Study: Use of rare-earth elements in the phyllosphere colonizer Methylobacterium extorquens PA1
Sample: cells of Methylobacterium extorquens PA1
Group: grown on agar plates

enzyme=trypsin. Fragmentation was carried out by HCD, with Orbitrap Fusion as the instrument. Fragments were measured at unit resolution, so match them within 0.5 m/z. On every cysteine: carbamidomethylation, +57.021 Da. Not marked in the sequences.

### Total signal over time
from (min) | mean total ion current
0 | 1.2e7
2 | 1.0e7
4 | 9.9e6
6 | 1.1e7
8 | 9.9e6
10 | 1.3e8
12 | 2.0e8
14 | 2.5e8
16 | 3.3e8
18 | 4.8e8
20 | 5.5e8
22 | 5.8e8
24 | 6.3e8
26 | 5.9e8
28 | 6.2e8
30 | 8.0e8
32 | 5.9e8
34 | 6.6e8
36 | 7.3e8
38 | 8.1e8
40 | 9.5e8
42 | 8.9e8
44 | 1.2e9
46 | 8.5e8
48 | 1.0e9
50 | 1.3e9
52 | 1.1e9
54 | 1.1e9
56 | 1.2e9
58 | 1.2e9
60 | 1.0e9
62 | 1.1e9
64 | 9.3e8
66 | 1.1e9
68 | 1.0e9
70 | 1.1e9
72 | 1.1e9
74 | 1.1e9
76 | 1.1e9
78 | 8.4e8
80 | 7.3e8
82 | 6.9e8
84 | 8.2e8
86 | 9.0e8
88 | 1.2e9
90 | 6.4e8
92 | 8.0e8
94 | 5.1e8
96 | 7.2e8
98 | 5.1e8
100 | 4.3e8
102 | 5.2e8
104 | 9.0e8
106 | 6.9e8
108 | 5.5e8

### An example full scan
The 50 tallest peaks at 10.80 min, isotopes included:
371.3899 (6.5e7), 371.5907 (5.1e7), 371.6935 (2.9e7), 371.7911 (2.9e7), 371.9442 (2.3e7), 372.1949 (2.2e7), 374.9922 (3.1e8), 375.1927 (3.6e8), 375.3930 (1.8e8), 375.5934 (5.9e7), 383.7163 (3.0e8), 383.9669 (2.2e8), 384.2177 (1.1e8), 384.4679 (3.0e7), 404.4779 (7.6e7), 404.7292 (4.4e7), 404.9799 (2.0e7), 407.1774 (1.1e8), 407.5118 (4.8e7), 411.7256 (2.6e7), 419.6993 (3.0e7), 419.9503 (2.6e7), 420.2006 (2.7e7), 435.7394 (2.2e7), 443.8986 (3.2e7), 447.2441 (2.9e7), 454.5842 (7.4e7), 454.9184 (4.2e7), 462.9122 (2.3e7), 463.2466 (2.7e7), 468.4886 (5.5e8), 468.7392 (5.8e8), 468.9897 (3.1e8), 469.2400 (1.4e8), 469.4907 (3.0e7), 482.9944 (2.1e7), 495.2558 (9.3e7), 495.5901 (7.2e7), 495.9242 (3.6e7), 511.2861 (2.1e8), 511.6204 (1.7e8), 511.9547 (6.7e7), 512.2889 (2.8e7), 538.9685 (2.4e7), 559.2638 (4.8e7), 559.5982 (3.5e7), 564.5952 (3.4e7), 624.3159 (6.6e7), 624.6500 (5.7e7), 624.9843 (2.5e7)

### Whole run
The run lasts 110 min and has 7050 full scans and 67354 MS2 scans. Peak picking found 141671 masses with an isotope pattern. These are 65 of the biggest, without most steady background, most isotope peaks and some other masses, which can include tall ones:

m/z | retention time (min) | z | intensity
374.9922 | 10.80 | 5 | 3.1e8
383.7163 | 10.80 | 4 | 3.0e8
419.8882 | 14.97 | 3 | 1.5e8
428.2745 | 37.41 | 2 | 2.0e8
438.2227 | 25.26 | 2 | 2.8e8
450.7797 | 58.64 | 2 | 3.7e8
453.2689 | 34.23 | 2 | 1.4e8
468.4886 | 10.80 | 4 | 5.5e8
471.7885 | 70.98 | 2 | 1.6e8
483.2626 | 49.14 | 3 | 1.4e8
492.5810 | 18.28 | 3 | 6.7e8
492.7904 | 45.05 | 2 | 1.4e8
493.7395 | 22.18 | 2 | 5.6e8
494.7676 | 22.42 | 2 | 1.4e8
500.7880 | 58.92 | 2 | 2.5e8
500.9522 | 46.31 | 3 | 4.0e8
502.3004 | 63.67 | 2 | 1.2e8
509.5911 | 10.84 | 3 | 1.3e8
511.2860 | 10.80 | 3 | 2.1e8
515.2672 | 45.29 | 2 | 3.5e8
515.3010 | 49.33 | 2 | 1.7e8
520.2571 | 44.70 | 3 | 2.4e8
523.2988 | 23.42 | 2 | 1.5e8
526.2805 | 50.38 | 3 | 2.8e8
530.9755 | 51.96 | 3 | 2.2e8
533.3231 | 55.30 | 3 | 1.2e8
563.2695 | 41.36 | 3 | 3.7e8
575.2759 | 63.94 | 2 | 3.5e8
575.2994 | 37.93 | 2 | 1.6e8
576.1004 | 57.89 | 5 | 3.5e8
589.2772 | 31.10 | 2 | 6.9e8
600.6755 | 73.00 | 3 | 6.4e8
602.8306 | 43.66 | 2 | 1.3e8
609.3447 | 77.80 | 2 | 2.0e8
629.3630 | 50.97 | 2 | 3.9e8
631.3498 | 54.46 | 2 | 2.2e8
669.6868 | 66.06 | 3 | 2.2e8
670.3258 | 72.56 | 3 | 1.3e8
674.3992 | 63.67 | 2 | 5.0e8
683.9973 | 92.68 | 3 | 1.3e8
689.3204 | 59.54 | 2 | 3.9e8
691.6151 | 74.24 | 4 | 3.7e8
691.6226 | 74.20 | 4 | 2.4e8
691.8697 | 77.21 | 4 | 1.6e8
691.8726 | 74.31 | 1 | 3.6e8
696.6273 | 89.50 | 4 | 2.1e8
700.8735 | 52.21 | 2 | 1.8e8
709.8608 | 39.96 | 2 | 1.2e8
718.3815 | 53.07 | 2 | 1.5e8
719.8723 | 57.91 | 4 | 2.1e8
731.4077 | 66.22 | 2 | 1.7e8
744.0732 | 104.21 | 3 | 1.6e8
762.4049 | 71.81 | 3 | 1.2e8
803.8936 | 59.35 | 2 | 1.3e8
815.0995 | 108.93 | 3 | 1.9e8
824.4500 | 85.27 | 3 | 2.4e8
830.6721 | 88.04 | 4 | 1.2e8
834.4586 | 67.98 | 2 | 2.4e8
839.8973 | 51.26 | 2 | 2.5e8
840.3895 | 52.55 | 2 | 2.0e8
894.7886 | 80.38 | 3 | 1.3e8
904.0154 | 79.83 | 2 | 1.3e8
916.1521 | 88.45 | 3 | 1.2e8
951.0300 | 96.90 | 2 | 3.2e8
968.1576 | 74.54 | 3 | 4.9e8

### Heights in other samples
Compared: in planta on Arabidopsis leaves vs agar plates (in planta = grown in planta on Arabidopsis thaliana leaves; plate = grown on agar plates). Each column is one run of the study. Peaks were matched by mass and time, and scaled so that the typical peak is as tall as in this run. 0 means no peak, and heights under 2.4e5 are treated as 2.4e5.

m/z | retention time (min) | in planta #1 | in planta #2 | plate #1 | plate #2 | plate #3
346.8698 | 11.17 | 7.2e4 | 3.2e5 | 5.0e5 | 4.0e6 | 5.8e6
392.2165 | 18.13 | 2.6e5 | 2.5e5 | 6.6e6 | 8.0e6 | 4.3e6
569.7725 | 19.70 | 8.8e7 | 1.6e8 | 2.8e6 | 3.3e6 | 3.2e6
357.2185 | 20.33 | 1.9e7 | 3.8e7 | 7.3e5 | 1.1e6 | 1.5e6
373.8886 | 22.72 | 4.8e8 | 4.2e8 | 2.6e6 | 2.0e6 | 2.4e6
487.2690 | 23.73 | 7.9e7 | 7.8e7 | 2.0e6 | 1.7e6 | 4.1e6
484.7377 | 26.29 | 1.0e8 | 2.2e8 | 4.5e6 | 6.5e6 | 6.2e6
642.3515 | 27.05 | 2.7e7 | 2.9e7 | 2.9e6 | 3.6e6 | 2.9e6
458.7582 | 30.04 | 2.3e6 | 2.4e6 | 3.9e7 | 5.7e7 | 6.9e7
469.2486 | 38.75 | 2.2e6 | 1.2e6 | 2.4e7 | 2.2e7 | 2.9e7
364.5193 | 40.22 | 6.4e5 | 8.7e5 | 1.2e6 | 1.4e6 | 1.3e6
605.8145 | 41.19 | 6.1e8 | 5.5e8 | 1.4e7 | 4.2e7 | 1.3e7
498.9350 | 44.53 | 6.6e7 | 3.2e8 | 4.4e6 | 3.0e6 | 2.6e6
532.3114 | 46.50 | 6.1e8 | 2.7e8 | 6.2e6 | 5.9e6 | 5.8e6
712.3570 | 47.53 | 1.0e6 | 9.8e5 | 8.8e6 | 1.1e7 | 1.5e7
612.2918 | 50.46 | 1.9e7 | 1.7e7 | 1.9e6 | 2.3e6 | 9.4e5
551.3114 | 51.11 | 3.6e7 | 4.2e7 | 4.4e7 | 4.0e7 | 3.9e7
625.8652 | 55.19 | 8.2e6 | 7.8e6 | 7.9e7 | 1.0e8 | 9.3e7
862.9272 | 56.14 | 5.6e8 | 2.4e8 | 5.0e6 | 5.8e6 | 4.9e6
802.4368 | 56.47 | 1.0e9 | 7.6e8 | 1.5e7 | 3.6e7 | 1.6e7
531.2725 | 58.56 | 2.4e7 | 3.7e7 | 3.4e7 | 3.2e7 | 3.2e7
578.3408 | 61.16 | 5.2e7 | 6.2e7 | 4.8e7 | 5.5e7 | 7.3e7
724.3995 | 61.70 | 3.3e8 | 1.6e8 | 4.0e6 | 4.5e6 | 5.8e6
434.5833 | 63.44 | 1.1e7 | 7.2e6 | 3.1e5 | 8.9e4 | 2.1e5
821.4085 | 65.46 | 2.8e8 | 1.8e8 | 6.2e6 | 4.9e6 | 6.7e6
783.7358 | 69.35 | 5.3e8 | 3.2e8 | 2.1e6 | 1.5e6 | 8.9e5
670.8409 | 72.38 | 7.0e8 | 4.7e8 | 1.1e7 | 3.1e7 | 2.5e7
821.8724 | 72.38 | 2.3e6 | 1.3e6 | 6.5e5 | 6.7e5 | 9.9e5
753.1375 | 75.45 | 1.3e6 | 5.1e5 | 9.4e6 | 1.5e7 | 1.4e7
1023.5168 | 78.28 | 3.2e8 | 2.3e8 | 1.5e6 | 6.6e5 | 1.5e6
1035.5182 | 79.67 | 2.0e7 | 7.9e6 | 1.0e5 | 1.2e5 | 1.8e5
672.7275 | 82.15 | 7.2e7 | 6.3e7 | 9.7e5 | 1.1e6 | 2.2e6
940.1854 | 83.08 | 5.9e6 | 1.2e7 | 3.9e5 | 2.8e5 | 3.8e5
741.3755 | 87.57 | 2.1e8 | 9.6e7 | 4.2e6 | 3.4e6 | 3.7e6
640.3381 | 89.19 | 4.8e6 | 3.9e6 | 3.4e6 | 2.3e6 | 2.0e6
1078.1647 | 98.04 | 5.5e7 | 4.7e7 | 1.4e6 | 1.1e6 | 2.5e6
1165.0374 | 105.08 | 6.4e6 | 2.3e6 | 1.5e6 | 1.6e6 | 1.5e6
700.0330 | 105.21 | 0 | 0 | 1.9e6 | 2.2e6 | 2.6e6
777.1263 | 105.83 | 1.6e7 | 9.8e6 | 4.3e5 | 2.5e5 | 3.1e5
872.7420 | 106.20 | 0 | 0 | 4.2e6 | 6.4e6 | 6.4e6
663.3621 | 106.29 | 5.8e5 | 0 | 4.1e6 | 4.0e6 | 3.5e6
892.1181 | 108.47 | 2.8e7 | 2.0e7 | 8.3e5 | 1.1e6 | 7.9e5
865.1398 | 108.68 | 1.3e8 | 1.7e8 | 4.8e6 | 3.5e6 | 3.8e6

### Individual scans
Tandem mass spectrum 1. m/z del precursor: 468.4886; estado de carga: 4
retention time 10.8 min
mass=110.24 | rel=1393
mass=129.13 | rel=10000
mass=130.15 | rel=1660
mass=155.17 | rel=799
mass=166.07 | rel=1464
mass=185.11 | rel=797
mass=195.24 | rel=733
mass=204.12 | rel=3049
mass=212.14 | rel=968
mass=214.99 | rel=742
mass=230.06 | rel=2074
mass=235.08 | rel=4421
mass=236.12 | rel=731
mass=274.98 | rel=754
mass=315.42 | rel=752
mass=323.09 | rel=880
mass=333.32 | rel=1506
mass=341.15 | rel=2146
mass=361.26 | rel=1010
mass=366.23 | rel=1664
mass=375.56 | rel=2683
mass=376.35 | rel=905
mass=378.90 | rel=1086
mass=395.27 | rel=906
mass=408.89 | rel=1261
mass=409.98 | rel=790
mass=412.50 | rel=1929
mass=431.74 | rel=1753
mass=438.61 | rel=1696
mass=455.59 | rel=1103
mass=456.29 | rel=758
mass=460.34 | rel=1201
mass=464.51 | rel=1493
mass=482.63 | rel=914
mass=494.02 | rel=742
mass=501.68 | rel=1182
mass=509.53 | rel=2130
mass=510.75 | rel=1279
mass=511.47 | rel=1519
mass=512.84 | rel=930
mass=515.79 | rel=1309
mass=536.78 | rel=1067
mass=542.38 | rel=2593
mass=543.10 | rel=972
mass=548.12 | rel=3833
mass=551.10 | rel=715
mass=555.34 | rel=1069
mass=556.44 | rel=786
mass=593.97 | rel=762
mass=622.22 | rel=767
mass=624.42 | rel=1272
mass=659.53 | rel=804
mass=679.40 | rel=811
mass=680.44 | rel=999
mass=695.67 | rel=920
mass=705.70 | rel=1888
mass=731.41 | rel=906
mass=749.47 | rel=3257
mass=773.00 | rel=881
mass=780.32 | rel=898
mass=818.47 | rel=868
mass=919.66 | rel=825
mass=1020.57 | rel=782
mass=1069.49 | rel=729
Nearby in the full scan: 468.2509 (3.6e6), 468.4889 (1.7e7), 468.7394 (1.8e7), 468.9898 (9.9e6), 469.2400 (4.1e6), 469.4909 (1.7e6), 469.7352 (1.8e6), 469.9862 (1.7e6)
Fragment assignments:
y(1)-H2O 129.13
y(15)³⁺ 548.12
y(7) 749.47
y(2) 204.12
y(3) 341.15
b(2) 230.06
y(8)²⁺ 431.74
Imm-H 110.24
y(14)³⁺ 515.79
b(5) or y(12)²⁺ 624.42
y(11)³⁺ 378.90
y(5) 555.34
b(2)-H2O 212.14
y(9)²⁺ 482.63
y(7)-H2O 731.41
y(14)²⁺ 773.00
y(10) 1020.57
y(4) 456.29
Interpretation: TKPHCNIGTIGHVDHGK [very strong, 99%]

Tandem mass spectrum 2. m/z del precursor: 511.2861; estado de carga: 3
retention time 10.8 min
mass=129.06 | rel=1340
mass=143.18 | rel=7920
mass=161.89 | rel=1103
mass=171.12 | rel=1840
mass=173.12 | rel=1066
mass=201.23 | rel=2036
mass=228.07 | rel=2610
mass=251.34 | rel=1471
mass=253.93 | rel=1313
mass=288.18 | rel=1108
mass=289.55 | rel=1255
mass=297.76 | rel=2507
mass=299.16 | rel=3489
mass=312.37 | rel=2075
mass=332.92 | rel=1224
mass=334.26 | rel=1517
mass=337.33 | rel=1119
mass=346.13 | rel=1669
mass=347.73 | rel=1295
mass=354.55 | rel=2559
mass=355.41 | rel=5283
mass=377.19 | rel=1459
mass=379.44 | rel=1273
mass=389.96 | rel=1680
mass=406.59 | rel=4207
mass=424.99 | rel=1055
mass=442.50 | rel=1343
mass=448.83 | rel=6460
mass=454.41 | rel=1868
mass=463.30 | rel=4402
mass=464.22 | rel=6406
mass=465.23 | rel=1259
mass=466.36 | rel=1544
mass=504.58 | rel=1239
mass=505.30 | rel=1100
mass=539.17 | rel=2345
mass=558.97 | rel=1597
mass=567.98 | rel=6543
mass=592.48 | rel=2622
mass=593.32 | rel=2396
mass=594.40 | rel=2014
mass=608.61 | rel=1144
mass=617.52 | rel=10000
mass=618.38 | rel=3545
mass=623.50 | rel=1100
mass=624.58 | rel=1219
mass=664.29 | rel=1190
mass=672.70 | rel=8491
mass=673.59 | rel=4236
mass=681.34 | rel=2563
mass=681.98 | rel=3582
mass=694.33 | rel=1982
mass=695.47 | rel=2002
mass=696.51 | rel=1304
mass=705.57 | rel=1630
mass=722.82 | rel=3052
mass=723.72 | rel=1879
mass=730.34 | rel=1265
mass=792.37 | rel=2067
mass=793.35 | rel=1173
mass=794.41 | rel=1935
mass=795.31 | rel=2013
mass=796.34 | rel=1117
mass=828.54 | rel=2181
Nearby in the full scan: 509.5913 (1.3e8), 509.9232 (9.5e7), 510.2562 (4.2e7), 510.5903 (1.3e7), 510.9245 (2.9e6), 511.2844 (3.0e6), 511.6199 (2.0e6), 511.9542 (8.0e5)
Fragment assignments:
y(11)²⁺ 617.52
a(2) 143.18
y(10)²⁺ 567.98
b(3) 299.16
b(6) 592.48
y(12)²⁺ 681.34
b(2) 171.12
y(1)-H2O 129.06
Interpretation: AVQVGHLVSHSNRK [very strong, 98%]

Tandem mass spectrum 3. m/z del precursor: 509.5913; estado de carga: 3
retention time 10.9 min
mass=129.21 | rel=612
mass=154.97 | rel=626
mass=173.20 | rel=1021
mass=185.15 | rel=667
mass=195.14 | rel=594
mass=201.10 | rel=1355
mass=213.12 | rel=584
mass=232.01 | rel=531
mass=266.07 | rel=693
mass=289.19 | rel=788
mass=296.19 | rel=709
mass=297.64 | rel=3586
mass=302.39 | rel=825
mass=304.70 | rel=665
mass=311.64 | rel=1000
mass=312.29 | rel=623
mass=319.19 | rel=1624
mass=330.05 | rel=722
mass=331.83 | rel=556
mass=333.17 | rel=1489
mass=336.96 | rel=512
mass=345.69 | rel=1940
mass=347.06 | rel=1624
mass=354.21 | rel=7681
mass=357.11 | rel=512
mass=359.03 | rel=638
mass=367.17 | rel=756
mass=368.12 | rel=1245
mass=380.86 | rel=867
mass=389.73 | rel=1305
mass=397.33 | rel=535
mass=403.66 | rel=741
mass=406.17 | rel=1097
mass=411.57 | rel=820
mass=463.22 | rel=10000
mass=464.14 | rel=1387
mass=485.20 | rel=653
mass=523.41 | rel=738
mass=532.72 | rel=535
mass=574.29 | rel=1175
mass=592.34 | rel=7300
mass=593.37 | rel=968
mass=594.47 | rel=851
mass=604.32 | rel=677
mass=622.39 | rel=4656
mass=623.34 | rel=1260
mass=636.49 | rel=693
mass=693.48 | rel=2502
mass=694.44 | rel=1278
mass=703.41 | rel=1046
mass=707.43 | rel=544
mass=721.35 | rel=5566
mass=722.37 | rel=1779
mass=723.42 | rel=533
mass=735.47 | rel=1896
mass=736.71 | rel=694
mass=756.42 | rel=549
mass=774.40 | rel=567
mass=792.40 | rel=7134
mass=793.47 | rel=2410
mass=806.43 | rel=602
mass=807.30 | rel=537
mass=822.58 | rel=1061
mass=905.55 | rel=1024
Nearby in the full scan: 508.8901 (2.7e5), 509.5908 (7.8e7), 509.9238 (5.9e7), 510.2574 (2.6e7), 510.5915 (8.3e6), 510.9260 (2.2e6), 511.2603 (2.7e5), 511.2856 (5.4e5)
Fragment assignments:
y(5) 463.22
y(6) 592.34
y(8) 792.40
y(7) 721.35
b(6) 622.39
y(8) 13C 793.47
b(7) 735.47
y(7) 13C 722.37
y(3) 319.19
y(5) 13C 464.14
b(6) 13C 623.34
b(7)²⁺ 368.12
y(6)-H2O 574.29
y(4) 406.17
y(9) 905.55
b(6)²⁺ 311.64
y(6) 13C 593.37
b(5) 523.41
b(2) 266.07
b(6)-H2O 604.32
b(8) 806.43
y(8)-H2O 774.40
b(10)²⁺ 532.72
Interpretation: HKAGEVIAEEGSSGR [very strong, 99%]

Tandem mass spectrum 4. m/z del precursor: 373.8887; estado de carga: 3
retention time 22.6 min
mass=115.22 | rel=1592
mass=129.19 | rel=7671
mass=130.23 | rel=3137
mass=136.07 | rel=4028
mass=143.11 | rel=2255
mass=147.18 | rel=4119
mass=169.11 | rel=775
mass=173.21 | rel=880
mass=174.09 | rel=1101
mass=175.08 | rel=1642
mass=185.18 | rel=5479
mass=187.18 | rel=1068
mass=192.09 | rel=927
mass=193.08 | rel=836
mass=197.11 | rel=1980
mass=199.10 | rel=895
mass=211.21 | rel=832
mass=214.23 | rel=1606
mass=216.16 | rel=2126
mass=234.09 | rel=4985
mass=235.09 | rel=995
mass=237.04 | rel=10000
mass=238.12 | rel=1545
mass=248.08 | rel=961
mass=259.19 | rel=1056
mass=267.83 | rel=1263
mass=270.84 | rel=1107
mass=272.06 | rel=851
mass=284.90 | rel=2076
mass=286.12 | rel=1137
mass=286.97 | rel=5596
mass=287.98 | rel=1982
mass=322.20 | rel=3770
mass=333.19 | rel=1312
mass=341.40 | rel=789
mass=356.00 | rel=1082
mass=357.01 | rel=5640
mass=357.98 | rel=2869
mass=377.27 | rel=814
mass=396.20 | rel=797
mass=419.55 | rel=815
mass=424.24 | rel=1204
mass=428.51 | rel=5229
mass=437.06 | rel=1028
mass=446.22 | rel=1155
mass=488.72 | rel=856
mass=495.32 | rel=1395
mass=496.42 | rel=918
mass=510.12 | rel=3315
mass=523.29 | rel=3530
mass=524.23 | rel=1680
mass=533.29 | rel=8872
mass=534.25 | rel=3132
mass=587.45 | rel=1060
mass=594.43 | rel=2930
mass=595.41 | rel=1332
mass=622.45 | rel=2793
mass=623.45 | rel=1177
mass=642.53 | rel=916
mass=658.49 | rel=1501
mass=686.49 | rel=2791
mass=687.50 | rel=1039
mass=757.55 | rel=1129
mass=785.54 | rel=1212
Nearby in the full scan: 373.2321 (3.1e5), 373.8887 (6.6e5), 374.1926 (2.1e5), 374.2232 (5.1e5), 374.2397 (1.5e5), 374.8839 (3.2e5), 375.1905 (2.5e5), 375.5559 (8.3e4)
Fragment assignments:
a(2) 237.04
y(1)-H2O 129.19
y(8)²⁺ 428.51
y(2) 234.09
y(1) 147.18
Imm-Y 136.07
b(3) 322.20
y(9)²⁺ 510.12
y(2)-H2O 216.16
y(3) 333.19
y(6) 642.53
Interpretation: TYGRPLVVSK [very strong, 99%]

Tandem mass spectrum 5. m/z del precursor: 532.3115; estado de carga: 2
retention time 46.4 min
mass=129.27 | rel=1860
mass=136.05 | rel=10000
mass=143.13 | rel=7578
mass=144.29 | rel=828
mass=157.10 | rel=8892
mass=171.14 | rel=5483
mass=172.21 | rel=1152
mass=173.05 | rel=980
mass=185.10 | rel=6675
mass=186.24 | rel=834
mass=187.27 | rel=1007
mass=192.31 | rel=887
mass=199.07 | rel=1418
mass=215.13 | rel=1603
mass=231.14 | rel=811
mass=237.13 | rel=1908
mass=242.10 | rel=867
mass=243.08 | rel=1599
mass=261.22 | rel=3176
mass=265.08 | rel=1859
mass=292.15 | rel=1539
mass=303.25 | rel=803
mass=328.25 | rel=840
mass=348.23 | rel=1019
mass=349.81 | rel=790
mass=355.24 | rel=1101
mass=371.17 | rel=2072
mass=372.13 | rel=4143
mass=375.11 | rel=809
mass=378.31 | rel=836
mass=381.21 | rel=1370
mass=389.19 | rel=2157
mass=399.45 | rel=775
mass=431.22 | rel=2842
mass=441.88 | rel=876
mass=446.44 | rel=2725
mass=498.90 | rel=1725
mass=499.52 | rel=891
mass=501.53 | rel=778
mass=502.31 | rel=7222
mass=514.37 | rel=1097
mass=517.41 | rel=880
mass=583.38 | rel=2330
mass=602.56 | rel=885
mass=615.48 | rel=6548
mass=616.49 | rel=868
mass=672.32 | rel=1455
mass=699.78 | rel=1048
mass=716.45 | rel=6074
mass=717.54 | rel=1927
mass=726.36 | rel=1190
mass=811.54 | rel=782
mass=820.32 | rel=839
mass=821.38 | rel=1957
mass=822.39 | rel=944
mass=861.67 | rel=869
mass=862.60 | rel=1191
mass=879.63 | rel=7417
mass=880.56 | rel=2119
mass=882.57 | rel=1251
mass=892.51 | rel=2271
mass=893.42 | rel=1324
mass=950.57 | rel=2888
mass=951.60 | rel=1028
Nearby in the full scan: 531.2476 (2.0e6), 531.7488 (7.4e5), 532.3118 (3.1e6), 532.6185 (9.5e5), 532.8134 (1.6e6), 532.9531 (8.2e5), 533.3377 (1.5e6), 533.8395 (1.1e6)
Fragment assignments:
Imm-Y 136.05
a(2) 157.10
y(7) 879.63
y(4) 502.31
b(2) 185.10
y(5) 615.48
y(6) 716.45
y(2) 261.22
y(8) 950.57
b(4)-H2O 431.22
y(3) 389.19
y(7) 13C 880.56
y(6) 13C 717.54
y(8) 13C 951.60
b(3) 348.23
y(5) 13C 616.49
y(6)-H2O²⁺ 349.81
Interpretation: LAYTLIQNK [very strong, 99%]

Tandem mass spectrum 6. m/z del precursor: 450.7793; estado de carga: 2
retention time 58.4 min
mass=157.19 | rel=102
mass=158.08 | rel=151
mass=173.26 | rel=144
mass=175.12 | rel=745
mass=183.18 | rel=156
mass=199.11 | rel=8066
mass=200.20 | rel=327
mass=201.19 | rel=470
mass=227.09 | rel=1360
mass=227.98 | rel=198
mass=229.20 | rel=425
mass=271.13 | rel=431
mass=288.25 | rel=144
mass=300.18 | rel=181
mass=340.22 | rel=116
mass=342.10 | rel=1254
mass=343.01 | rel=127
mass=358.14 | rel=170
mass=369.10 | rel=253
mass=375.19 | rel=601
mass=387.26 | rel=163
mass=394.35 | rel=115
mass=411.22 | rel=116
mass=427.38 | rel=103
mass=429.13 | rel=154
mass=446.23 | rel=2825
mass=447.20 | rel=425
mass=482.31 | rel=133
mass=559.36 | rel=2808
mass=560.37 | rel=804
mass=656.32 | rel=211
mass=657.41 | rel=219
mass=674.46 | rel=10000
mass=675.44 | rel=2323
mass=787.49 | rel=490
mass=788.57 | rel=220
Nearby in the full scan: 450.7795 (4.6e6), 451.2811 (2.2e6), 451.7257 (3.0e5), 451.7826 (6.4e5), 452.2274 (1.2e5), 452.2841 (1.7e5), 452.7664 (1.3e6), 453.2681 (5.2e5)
Fragment assignments:
y(6) 674.46
a(2) 199.11
y(4) 446.23
y(5) 559.36
y(6) 13C 675.44
b(2) 227.09
b(3) 342.10
y(5) 13C 560.37
y(1) 175.12
y(3) 375.19
y(7) 787.49
y(4) 13C 447.20
y(7) 13C 788.57
y(6)-NH3 657.41
y(6)-H2O 656.32
Interpretation: LIDIASIR [very strong, 99%]

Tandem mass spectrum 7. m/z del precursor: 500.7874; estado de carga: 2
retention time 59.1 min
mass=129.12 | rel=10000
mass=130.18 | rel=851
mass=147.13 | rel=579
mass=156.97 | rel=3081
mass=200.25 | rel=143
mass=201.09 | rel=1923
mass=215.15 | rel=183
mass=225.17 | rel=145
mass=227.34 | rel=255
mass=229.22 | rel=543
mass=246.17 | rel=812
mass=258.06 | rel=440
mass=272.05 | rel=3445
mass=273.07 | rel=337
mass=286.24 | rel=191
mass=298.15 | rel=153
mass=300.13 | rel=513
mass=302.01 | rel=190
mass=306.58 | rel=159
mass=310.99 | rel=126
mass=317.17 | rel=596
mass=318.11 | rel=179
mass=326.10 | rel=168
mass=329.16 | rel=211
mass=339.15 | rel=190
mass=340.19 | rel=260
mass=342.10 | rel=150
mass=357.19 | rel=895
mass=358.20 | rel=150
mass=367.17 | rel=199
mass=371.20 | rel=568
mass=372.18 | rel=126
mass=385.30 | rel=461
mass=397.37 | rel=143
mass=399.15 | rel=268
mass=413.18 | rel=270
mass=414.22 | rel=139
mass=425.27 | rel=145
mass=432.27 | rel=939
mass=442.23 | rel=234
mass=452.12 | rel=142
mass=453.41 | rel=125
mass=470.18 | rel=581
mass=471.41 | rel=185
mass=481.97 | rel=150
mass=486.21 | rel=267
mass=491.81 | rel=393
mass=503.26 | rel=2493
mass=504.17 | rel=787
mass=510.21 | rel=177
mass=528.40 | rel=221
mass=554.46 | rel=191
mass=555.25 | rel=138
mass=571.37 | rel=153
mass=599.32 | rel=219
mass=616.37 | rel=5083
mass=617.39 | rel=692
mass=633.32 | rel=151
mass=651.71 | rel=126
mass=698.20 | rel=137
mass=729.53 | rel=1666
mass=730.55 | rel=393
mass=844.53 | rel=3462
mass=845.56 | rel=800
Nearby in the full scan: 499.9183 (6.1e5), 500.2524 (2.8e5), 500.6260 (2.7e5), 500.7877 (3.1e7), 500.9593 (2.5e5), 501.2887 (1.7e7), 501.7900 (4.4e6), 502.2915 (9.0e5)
Fragment assignments:
a(2) 129.12
y(6) 616.37
y(8) 844.53
b(3) 272.05
b(2) 156.97
y(5) 503.26
y(7) 729.53
y(4) 432.27
a(4) 357.19
y(2) 246.17
y(8) 13C 845.56
y(5) 13C 504.17
y(6) 13C 617.39
y(3) 317.17
y(1) 147.13
y(2)-NH3 229.22
b(4) 385.30
prec-H2O²⁺ 491.81
y(7) 13C 730.55
y(5)-NH3 486.21
y(6)-NH3 599.32
Interpretation: GVDILADAVK [very strong, 99%]

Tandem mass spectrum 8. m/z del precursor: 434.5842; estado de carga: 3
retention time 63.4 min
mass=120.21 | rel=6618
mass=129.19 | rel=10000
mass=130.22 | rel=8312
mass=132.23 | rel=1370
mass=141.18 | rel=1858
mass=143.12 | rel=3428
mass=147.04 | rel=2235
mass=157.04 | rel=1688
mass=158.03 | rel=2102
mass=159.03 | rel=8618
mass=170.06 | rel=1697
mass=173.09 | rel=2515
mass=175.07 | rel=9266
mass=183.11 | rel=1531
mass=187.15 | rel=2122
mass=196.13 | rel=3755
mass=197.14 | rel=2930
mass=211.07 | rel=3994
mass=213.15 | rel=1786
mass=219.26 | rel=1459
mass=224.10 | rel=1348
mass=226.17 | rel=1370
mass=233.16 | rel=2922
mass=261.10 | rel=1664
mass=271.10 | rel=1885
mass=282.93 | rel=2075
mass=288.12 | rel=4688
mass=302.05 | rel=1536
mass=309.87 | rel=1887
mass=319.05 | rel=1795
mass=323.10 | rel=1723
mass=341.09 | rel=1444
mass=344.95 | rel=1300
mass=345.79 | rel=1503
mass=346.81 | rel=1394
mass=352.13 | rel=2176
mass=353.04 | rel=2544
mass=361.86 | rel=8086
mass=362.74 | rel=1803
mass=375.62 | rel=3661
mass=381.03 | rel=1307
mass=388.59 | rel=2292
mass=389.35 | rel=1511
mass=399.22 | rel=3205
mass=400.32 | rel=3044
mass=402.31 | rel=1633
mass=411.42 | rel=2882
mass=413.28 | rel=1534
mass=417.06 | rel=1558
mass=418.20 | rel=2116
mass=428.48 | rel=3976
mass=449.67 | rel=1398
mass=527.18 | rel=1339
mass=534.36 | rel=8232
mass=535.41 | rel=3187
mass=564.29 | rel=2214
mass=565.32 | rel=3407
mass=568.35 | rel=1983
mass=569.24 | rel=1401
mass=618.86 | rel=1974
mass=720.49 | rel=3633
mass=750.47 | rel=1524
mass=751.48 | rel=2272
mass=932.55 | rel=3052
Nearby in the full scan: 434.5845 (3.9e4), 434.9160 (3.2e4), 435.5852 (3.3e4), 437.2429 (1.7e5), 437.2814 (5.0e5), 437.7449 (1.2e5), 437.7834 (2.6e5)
Fragment assignments:
y(1) 175.07
Imm-W 159.03
y(4) 534.36
Imm-F 120.21
y(2) 288.12
y(5) 720.49
y(4) 13C 535.41
y(7) 932.55
b(9)²⁺ or b(5)-H2O 564.29
y(6)²⁺ or y(3)-NH3 418.20
Interpretation: QIKPDWVFLR [very strong, 99%]

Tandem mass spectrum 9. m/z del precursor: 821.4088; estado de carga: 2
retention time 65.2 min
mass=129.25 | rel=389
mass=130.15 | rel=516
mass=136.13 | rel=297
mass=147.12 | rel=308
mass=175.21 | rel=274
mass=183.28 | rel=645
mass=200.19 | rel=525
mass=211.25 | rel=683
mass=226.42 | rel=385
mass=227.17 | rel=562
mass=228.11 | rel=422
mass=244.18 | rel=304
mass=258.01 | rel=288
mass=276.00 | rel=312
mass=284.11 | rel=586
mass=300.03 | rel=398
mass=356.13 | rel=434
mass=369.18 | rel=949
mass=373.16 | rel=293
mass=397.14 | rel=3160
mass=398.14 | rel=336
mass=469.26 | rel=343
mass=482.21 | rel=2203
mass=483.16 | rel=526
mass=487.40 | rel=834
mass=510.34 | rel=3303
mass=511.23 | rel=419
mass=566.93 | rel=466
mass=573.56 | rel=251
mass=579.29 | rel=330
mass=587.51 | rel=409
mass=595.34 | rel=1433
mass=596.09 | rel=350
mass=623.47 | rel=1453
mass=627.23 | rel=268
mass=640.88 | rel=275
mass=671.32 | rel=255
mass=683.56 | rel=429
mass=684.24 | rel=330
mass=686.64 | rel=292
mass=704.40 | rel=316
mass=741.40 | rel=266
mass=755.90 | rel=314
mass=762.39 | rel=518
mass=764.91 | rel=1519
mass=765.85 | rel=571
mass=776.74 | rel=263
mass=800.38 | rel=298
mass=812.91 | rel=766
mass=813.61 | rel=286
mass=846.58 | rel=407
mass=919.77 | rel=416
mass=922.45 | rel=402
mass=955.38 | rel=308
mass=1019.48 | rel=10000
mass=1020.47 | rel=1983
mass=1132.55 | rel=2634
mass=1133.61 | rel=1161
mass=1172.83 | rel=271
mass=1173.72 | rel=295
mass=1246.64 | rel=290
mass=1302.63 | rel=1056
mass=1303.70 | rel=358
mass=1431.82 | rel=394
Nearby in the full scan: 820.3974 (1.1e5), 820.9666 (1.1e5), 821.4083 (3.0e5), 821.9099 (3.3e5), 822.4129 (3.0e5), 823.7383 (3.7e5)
Fragment assignments:
y(8) 1019.48
b(5) 510.34
b(4) 397.14
y(9) 1132.55
a(5) 482.21
y(8) 13C 1020.47
y(13)²⁺ 764.91
b(6) or y(10)²⁺ 623.47
a(6) 595.34
y(9) 13C 1133.61
y(11) 1302.63
a(4) 369.18
y(4) 487.40
b(2) 211.25
a(2) 183.28
y(6) 762.39
y(9)²⁺ 566.93
b(5) 13C 511.23
y(7) 922.45
y(12) 1431.82
y(11) 13C 1303.70
y(4)-H2O 469.26
b(4) 13C 398.14
y(1) 175.21
Interpretation: LPEGILPCCDVVNR [very strong, 99%]

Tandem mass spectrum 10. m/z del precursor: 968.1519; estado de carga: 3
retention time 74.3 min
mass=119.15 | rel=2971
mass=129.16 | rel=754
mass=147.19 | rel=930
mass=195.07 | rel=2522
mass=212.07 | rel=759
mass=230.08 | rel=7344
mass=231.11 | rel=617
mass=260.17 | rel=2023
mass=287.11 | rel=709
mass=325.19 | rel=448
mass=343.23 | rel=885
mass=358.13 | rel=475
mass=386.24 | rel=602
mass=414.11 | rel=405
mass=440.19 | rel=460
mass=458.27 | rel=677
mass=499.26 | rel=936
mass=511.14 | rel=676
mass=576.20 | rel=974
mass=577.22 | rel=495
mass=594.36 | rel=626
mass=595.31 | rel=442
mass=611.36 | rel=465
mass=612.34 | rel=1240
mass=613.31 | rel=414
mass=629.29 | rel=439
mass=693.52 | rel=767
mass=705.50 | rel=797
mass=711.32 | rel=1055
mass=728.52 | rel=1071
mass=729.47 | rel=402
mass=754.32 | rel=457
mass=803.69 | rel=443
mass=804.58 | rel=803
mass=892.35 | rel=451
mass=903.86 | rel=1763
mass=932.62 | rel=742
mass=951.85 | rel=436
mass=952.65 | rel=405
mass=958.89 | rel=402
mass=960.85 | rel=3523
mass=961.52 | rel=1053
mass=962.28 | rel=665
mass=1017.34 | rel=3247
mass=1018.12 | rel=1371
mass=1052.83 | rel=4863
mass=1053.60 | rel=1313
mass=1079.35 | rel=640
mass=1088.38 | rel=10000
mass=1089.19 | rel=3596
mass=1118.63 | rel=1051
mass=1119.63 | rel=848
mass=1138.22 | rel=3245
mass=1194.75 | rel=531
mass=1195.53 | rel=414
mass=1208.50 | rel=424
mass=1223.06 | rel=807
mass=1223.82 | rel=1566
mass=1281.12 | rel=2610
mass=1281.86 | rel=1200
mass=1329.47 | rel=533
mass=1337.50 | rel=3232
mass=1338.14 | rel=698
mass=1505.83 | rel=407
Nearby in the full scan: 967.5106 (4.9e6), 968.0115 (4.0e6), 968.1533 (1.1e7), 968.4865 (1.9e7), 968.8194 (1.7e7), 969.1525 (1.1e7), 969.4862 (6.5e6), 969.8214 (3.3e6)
Fragment assignments:
y(20)²⁺ 1088.38
b(2) 230.08
y(19)²⁺ 1052.83
y(17)²⁺ 960.85
y(18)²⁺ 1017.34
y(25)²⁺ 1337.50
y(24)²⁺ 1281.12
y(2) 260.17
y(16)²⁺ 903.86
b(6)-NH3 612.34
b(15)²⁺ or b(7) 728.52
b(7)-NH3 711.32
y(9) 1118.63
y(5) 576.20
y(1) 147.19
b(3) 343.23
y(9) 13C 1119.63
y(23)²⁺ 1223.06
y(7) 804.58
y(6) 705.50
b(2)-H2O 212.07
y(1)-H2O 129.16
y(8) 932.62
b(4) 458.27
y(22)²⁺ 1194.75
y(5) 13C 577.22
y(3)-NH3 358.13
b(6)-H2O 611.36
b(4)-H2O 440.19
b(3)-H2O 325.19
y(14)²⁺ 803.69
b(6) 629.29
b(6)-NH3 13C 613.31
Interpretation: TQLDGNVAALNAETGETVWKVENSDIK [very strong, 99%]

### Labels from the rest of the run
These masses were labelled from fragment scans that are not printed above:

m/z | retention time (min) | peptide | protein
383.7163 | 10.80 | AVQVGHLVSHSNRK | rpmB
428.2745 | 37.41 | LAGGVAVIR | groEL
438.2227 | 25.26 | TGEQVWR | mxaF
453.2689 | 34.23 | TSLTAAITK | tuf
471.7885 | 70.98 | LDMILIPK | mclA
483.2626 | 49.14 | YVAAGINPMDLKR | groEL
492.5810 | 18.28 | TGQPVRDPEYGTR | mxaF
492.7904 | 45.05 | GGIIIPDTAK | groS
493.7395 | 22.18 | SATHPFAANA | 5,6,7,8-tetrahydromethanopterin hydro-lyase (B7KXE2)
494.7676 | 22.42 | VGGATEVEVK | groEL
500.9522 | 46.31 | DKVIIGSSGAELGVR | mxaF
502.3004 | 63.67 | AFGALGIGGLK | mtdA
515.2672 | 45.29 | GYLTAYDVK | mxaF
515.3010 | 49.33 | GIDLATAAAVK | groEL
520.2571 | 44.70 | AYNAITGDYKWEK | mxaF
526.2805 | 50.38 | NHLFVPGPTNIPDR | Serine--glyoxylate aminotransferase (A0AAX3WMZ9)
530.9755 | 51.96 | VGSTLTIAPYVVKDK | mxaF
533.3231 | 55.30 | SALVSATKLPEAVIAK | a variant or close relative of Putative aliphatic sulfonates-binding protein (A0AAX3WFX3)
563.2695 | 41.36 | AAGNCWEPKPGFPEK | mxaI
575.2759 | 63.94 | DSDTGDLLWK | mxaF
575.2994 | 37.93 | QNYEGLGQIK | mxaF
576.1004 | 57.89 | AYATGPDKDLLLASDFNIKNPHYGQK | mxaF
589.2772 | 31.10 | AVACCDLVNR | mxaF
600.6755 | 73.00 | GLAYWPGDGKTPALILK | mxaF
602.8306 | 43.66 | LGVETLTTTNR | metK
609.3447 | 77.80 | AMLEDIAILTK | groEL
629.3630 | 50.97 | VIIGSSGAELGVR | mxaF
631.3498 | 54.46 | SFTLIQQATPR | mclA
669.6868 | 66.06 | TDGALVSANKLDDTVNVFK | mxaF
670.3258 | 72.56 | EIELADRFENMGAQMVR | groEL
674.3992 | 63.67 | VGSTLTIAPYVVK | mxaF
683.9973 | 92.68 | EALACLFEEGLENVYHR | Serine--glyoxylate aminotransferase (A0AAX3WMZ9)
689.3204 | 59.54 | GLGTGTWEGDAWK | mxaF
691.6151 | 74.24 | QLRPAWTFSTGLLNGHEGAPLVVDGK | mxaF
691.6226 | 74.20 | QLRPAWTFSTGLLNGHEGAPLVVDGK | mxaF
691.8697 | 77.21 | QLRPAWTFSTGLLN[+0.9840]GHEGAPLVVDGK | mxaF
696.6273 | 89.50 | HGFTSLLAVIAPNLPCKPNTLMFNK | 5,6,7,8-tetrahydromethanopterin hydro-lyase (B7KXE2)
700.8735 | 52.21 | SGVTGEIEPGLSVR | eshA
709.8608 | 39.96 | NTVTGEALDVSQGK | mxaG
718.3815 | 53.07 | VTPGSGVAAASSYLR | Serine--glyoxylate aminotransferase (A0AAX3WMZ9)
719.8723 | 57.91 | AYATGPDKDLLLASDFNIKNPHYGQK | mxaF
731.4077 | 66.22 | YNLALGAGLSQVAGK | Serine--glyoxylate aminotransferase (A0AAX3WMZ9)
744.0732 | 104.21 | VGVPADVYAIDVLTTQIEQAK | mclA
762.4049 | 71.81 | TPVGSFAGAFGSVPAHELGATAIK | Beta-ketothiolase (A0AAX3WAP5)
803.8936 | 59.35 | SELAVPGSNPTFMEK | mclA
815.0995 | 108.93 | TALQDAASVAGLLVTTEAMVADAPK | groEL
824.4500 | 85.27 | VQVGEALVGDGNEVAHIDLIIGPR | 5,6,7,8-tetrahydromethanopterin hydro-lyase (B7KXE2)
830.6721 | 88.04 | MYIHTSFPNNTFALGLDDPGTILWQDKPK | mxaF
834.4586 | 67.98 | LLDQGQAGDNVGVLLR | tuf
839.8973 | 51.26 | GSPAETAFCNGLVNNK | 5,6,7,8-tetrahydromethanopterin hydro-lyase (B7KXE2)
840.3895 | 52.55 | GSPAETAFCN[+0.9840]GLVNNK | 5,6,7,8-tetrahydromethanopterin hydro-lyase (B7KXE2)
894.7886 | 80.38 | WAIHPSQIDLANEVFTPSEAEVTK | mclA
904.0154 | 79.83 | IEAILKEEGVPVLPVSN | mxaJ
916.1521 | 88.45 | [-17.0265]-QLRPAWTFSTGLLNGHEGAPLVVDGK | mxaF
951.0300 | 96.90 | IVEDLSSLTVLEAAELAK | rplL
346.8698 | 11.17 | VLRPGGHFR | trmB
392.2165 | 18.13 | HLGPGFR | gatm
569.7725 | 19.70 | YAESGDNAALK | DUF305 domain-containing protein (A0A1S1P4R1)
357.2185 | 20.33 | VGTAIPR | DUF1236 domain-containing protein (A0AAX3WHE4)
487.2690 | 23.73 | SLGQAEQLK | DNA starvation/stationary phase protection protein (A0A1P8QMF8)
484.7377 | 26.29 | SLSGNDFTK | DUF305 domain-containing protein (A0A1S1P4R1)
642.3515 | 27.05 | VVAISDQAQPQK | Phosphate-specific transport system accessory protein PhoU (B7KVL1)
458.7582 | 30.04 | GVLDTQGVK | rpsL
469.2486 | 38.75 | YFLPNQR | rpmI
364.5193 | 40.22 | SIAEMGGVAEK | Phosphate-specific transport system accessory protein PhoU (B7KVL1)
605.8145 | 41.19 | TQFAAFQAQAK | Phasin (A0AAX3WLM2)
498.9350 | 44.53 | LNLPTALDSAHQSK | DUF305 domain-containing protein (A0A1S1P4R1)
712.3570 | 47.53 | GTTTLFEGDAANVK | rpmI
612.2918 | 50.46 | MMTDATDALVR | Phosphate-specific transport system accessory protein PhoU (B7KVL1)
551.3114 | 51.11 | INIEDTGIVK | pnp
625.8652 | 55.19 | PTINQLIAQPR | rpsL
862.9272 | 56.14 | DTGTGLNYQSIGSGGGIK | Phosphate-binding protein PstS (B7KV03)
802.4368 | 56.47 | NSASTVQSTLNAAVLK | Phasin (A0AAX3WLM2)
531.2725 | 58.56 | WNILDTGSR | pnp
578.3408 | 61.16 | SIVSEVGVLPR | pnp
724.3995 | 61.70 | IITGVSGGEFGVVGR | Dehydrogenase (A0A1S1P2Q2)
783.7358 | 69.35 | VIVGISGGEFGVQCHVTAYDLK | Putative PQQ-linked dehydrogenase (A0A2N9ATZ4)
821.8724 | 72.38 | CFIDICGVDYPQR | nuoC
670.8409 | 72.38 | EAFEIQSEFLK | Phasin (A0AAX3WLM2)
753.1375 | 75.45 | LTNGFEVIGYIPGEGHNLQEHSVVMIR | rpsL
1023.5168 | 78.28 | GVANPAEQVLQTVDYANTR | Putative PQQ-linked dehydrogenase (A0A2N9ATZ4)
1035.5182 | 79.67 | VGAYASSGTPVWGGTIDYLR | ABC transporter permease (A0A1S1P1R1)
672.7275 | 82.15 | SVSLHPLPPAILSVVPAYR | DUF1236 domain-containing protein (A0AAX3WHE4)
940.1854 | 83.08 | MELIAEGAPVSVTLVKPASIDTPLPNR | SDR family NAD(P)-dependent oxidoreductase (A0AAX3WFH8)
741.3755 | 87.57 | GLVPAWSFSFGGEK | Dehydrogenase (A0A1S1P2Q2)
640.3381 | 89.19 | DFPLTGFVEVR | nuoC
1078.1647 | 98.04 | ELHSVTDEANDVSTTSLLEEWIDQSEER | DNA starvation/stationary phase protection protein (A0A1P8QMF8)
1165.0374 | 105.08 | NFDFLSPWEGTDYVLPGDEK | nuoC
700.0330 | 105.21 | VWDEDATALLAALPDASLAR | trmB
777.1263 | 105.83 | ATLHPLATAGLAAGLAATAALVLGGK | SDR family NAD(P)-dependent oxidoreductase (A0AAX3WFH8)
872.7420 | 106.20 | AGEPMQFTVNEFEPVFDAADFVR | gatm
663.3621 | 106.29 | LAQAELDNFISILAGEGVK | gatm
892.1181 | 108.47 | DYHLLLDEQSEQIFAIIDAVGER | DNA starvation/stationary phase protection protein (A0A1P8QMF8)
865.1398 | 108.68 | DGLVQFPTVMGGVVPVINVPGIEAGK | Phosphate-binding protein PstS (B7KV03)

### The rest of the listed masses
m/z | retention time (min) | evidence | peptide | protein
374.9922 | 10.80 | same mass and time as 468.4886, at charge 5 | TKPHCNIGTIGHVDHGK | tuf
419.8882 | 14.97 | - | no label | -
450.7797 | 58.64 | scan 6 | LIDIASIR | mclA
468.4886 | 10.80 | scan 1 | TKPHCNIGTIGHVDHGK | tuf
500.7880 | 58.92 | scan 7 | GVDILADAVK | groEL
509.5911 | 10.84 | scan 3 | HKAGEVIAEEGSSGR | eshA
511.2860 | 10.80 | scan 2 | AVQVGHLVSHSNRK | rpmB
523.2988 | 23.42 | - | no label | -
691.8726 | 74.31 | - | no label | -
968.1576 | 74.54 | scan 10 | TQLDGNVAALNAETGETVWKVENSDIK | mxaF
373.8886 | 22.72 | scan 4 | TYGRPLVVSK | Putative PQQ-linked dehydrogenase (A0A2N9ATZ4)
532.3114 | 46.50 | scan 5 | LAYTLIQNK | Phosphate-binding protein PstS (B7KV03)
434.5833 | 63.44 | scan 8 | QIKPDWVFLR | ABC transporter permease (A0A1S1P1R1)
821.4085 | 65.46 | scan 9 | LPEGILPCCDVVNR | Dehydrogenase (A0A1S1P2Q2)

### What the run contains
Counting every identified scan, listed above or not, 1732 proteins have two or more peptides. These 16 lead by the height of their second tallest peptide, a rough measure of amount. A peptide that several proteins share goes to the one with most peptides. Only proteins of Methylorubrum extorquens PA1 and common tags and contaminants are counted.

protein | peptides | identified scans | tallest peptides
Methanol dehydrogenase, alpha subunit (mxaF, A0A1P8QPB7, Methylorubrum extorquens) | 81 | 470 | 6.9e8 6.7e8 6.4e8
5,6,7,8-tetrahydromethanopterin hydro-lyase (Mchl_2169, B7KXE2, Methylorubrum extorquens) | 14 | 174 | 5.6e8 2.5e8 2.4e8
Elongation factor Tu (tuf, A0AAX3WDS1, Methylorubrum extorquens) | 29 | 141 | 5.5e8 2.4e8 1.4e8
CoA ester lyase (mclA, P71503, Methylorubrum extorquens) | 37 | 173 | 3.7e8 2.2e8 1.6e8
Serine--glyoxylate aminotransferase (KEC54_10185, A0AAX3WMZ9, Methylorubrum extorquens) | 33 | 205 | 2.8e8 2.1e8 1.7e8
Chaperonin GroEL (groEL, A0A1S1NYT7, Methylorubrum extorquens) | 70 | 288 | 2.5e8 2.0e8 2.0e8
Methanol dehydrogenase [cytochrome c] subunit 2 (mxaI, A0A2N9AL61, Methylorubrum extorquens) | 14 | 66 | 3.7e8 1.9e8 9.3e7
Cyclic nucleotide-binding domain-containing protein (eshA, A0A1P8QJB3, Methylorubrum extorquens) | 49 | 175 | 1.8e8 1.3e8 1.1e8
Large ribosomal subunit protein uL29 (rpmC, A0A1S1P9L8, Methylorubrum extorquens) | 6 | 12 | 1.2e8 1.2e8 9.6e6
ATP synthase subunit alpha (atpA, A9W2R3, Methylorubrum extorquens) | 44 | 151 | 1.1e8 1.0e8 8.4e7
S-adenosylmethionine synthase (metK, A9W731, Methylorubrum extorquens) | 34 | 92 | 1.3e8 1.0e8 7.7e7
Co-chaperonin GroES (groS, A0A2N9AI53, Methylorubrum extorquens) | 15 | 35 | 1.4e8 1.0e8 6.2e7
Methylenetetrahydrofolate dehydrogenase (mtdA, A0A1P8QVR4, Methylorubrum extorquens) | 19 | 92 | 1.2e8 9.6e7 3.8e7
ATP synthase subunit beta (atpD, A0A1S1P256, Methylorubrum extorquens) | 36 | 136 | 9.8e7 9.3e7 8.7e7
Methanol oxidation protein MxaJ (mxaJ, A0A2N9AKP6, Methylorubrum extorquens) | 29 | 133 | 1.3e8 9.3e7 8.3e7
Acetoacetyl-CoA reductase (phbB, A0A1S1P0X8, Methylorubrum extorquens) | 21 | 56 | 8.9e7 8.8e7 5.4e7

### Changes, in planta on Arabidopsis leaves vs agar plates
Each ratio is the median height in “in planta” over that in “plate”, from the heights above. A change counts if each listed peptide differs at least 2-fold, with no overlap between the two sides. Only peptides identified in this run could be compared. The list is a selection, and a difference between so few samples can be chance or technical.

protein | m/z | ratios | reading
Putative PQQ-linked dehydrogenase (TK0001_4166, A0A2N9ATZ4, Methylorubrum extorquens) | 373.8886, 783.7358, 1023.5168 | 190, 280, 180 | up in in planta
Phosphate-binding protein PstS (Mchl_5180, B7KV03, Methylorubrum extorquens) | 532.3114, 862.9272, 865.1398 | 75, 80, 39 | up in in planta
ABC transporter permease (BK022_09145, A0A1S1P1R1, Methylorubrum extorquens) | 434.5833, 1035.5182 | over 38, over 58 | up in in planta
DUF1236 domain-containing protein (KEC54_26790, A0AAX3WHE4, Methylorubrum extorquens) | 672.7275, 357.2185 | 61, 26 | up in in planta
Phasin (KEC54_12575, A0AAX3WLM2, Methylorubrum extorquens) | 802.4368, 605.8145, 670.8409 | 55, 41, 23 | up in in planta
Dehydrogenase (BK022_18175, A0A1S1P2Q2, Methylorubrum extorquens) | 821.4085, 741.3755, 724.3995 | 37, 41, 54 | up in in planta
DUF305 domain-containing protein (BK022_13360, A0A1S1P4R1, Methylorubrum extorquens) | 484.7377, 498.9350, 569.7725 | 26, 64, 39 | up in in planta
DNA starvation/stationary phase protection protein (KEC54_27210, A0A1P8QMF8, Methylorubrum extorquens) | 487.2690, 1078.1647, 892.1181 | 39, 36, 29 | up in in planta
SDR family NAD(P)-dependent oxidoreductase (KEC54_00105, A0AAX3WFH8, Methylorubrum extorquens) | 777.1263, 940.1854 | 42, 24 | up in in planta
Phosphate-specific transport system accessory protein PhoU (Mchl_5184, B7KVL1, Methylorubrum extorquens) | 642.3515, 612.2918, 364.5193 | 9.7, 9.5, 0.58 | no clear difference
NADH-quinone oxidoreductase subunit C (nuoC, A9W1N1, Methylorubrum extorquens) | 640.3381, 1165.0374, 821.8724 | 1.9, 2.9, 2.7 | no clear difference
Polyribonucleotide nucleotidyltransferase (pnp, A9W8P8, Methylorubrum extorquens) | 578.3408, 551.3114, 531.2725 | 1, 0.97, 0.95 | no clear difference
tRNA (guanine-N(7)-)-methyltransferase (trmB, A0A2N9ANV7, Methylorubrum extorquens) | 700.0330, 346.8698 | under 0.11, under 0.07 | down in in planta
Large ribosomal subunit protein bL35 (rpmI, A9W370, Methylorubrum extorquens) | 469.2486, 712.3570 | 0.071, 0.09 | down in in planta
Small ribosomal subunit protein uS12 (rpsL, A9W4P6, Methylorubrum extorquens) | 625.8652, 458.7582, 753.1375 | 0.086, 0.041, 0.065 | down in in planta
Amidinotransferase (gatm, A0A1S1P0T0, Methylorubrum extorquens) | 392.2165, 872.7420, 663.3621 | 0.039, under 0.037, 0.1 | down in in planta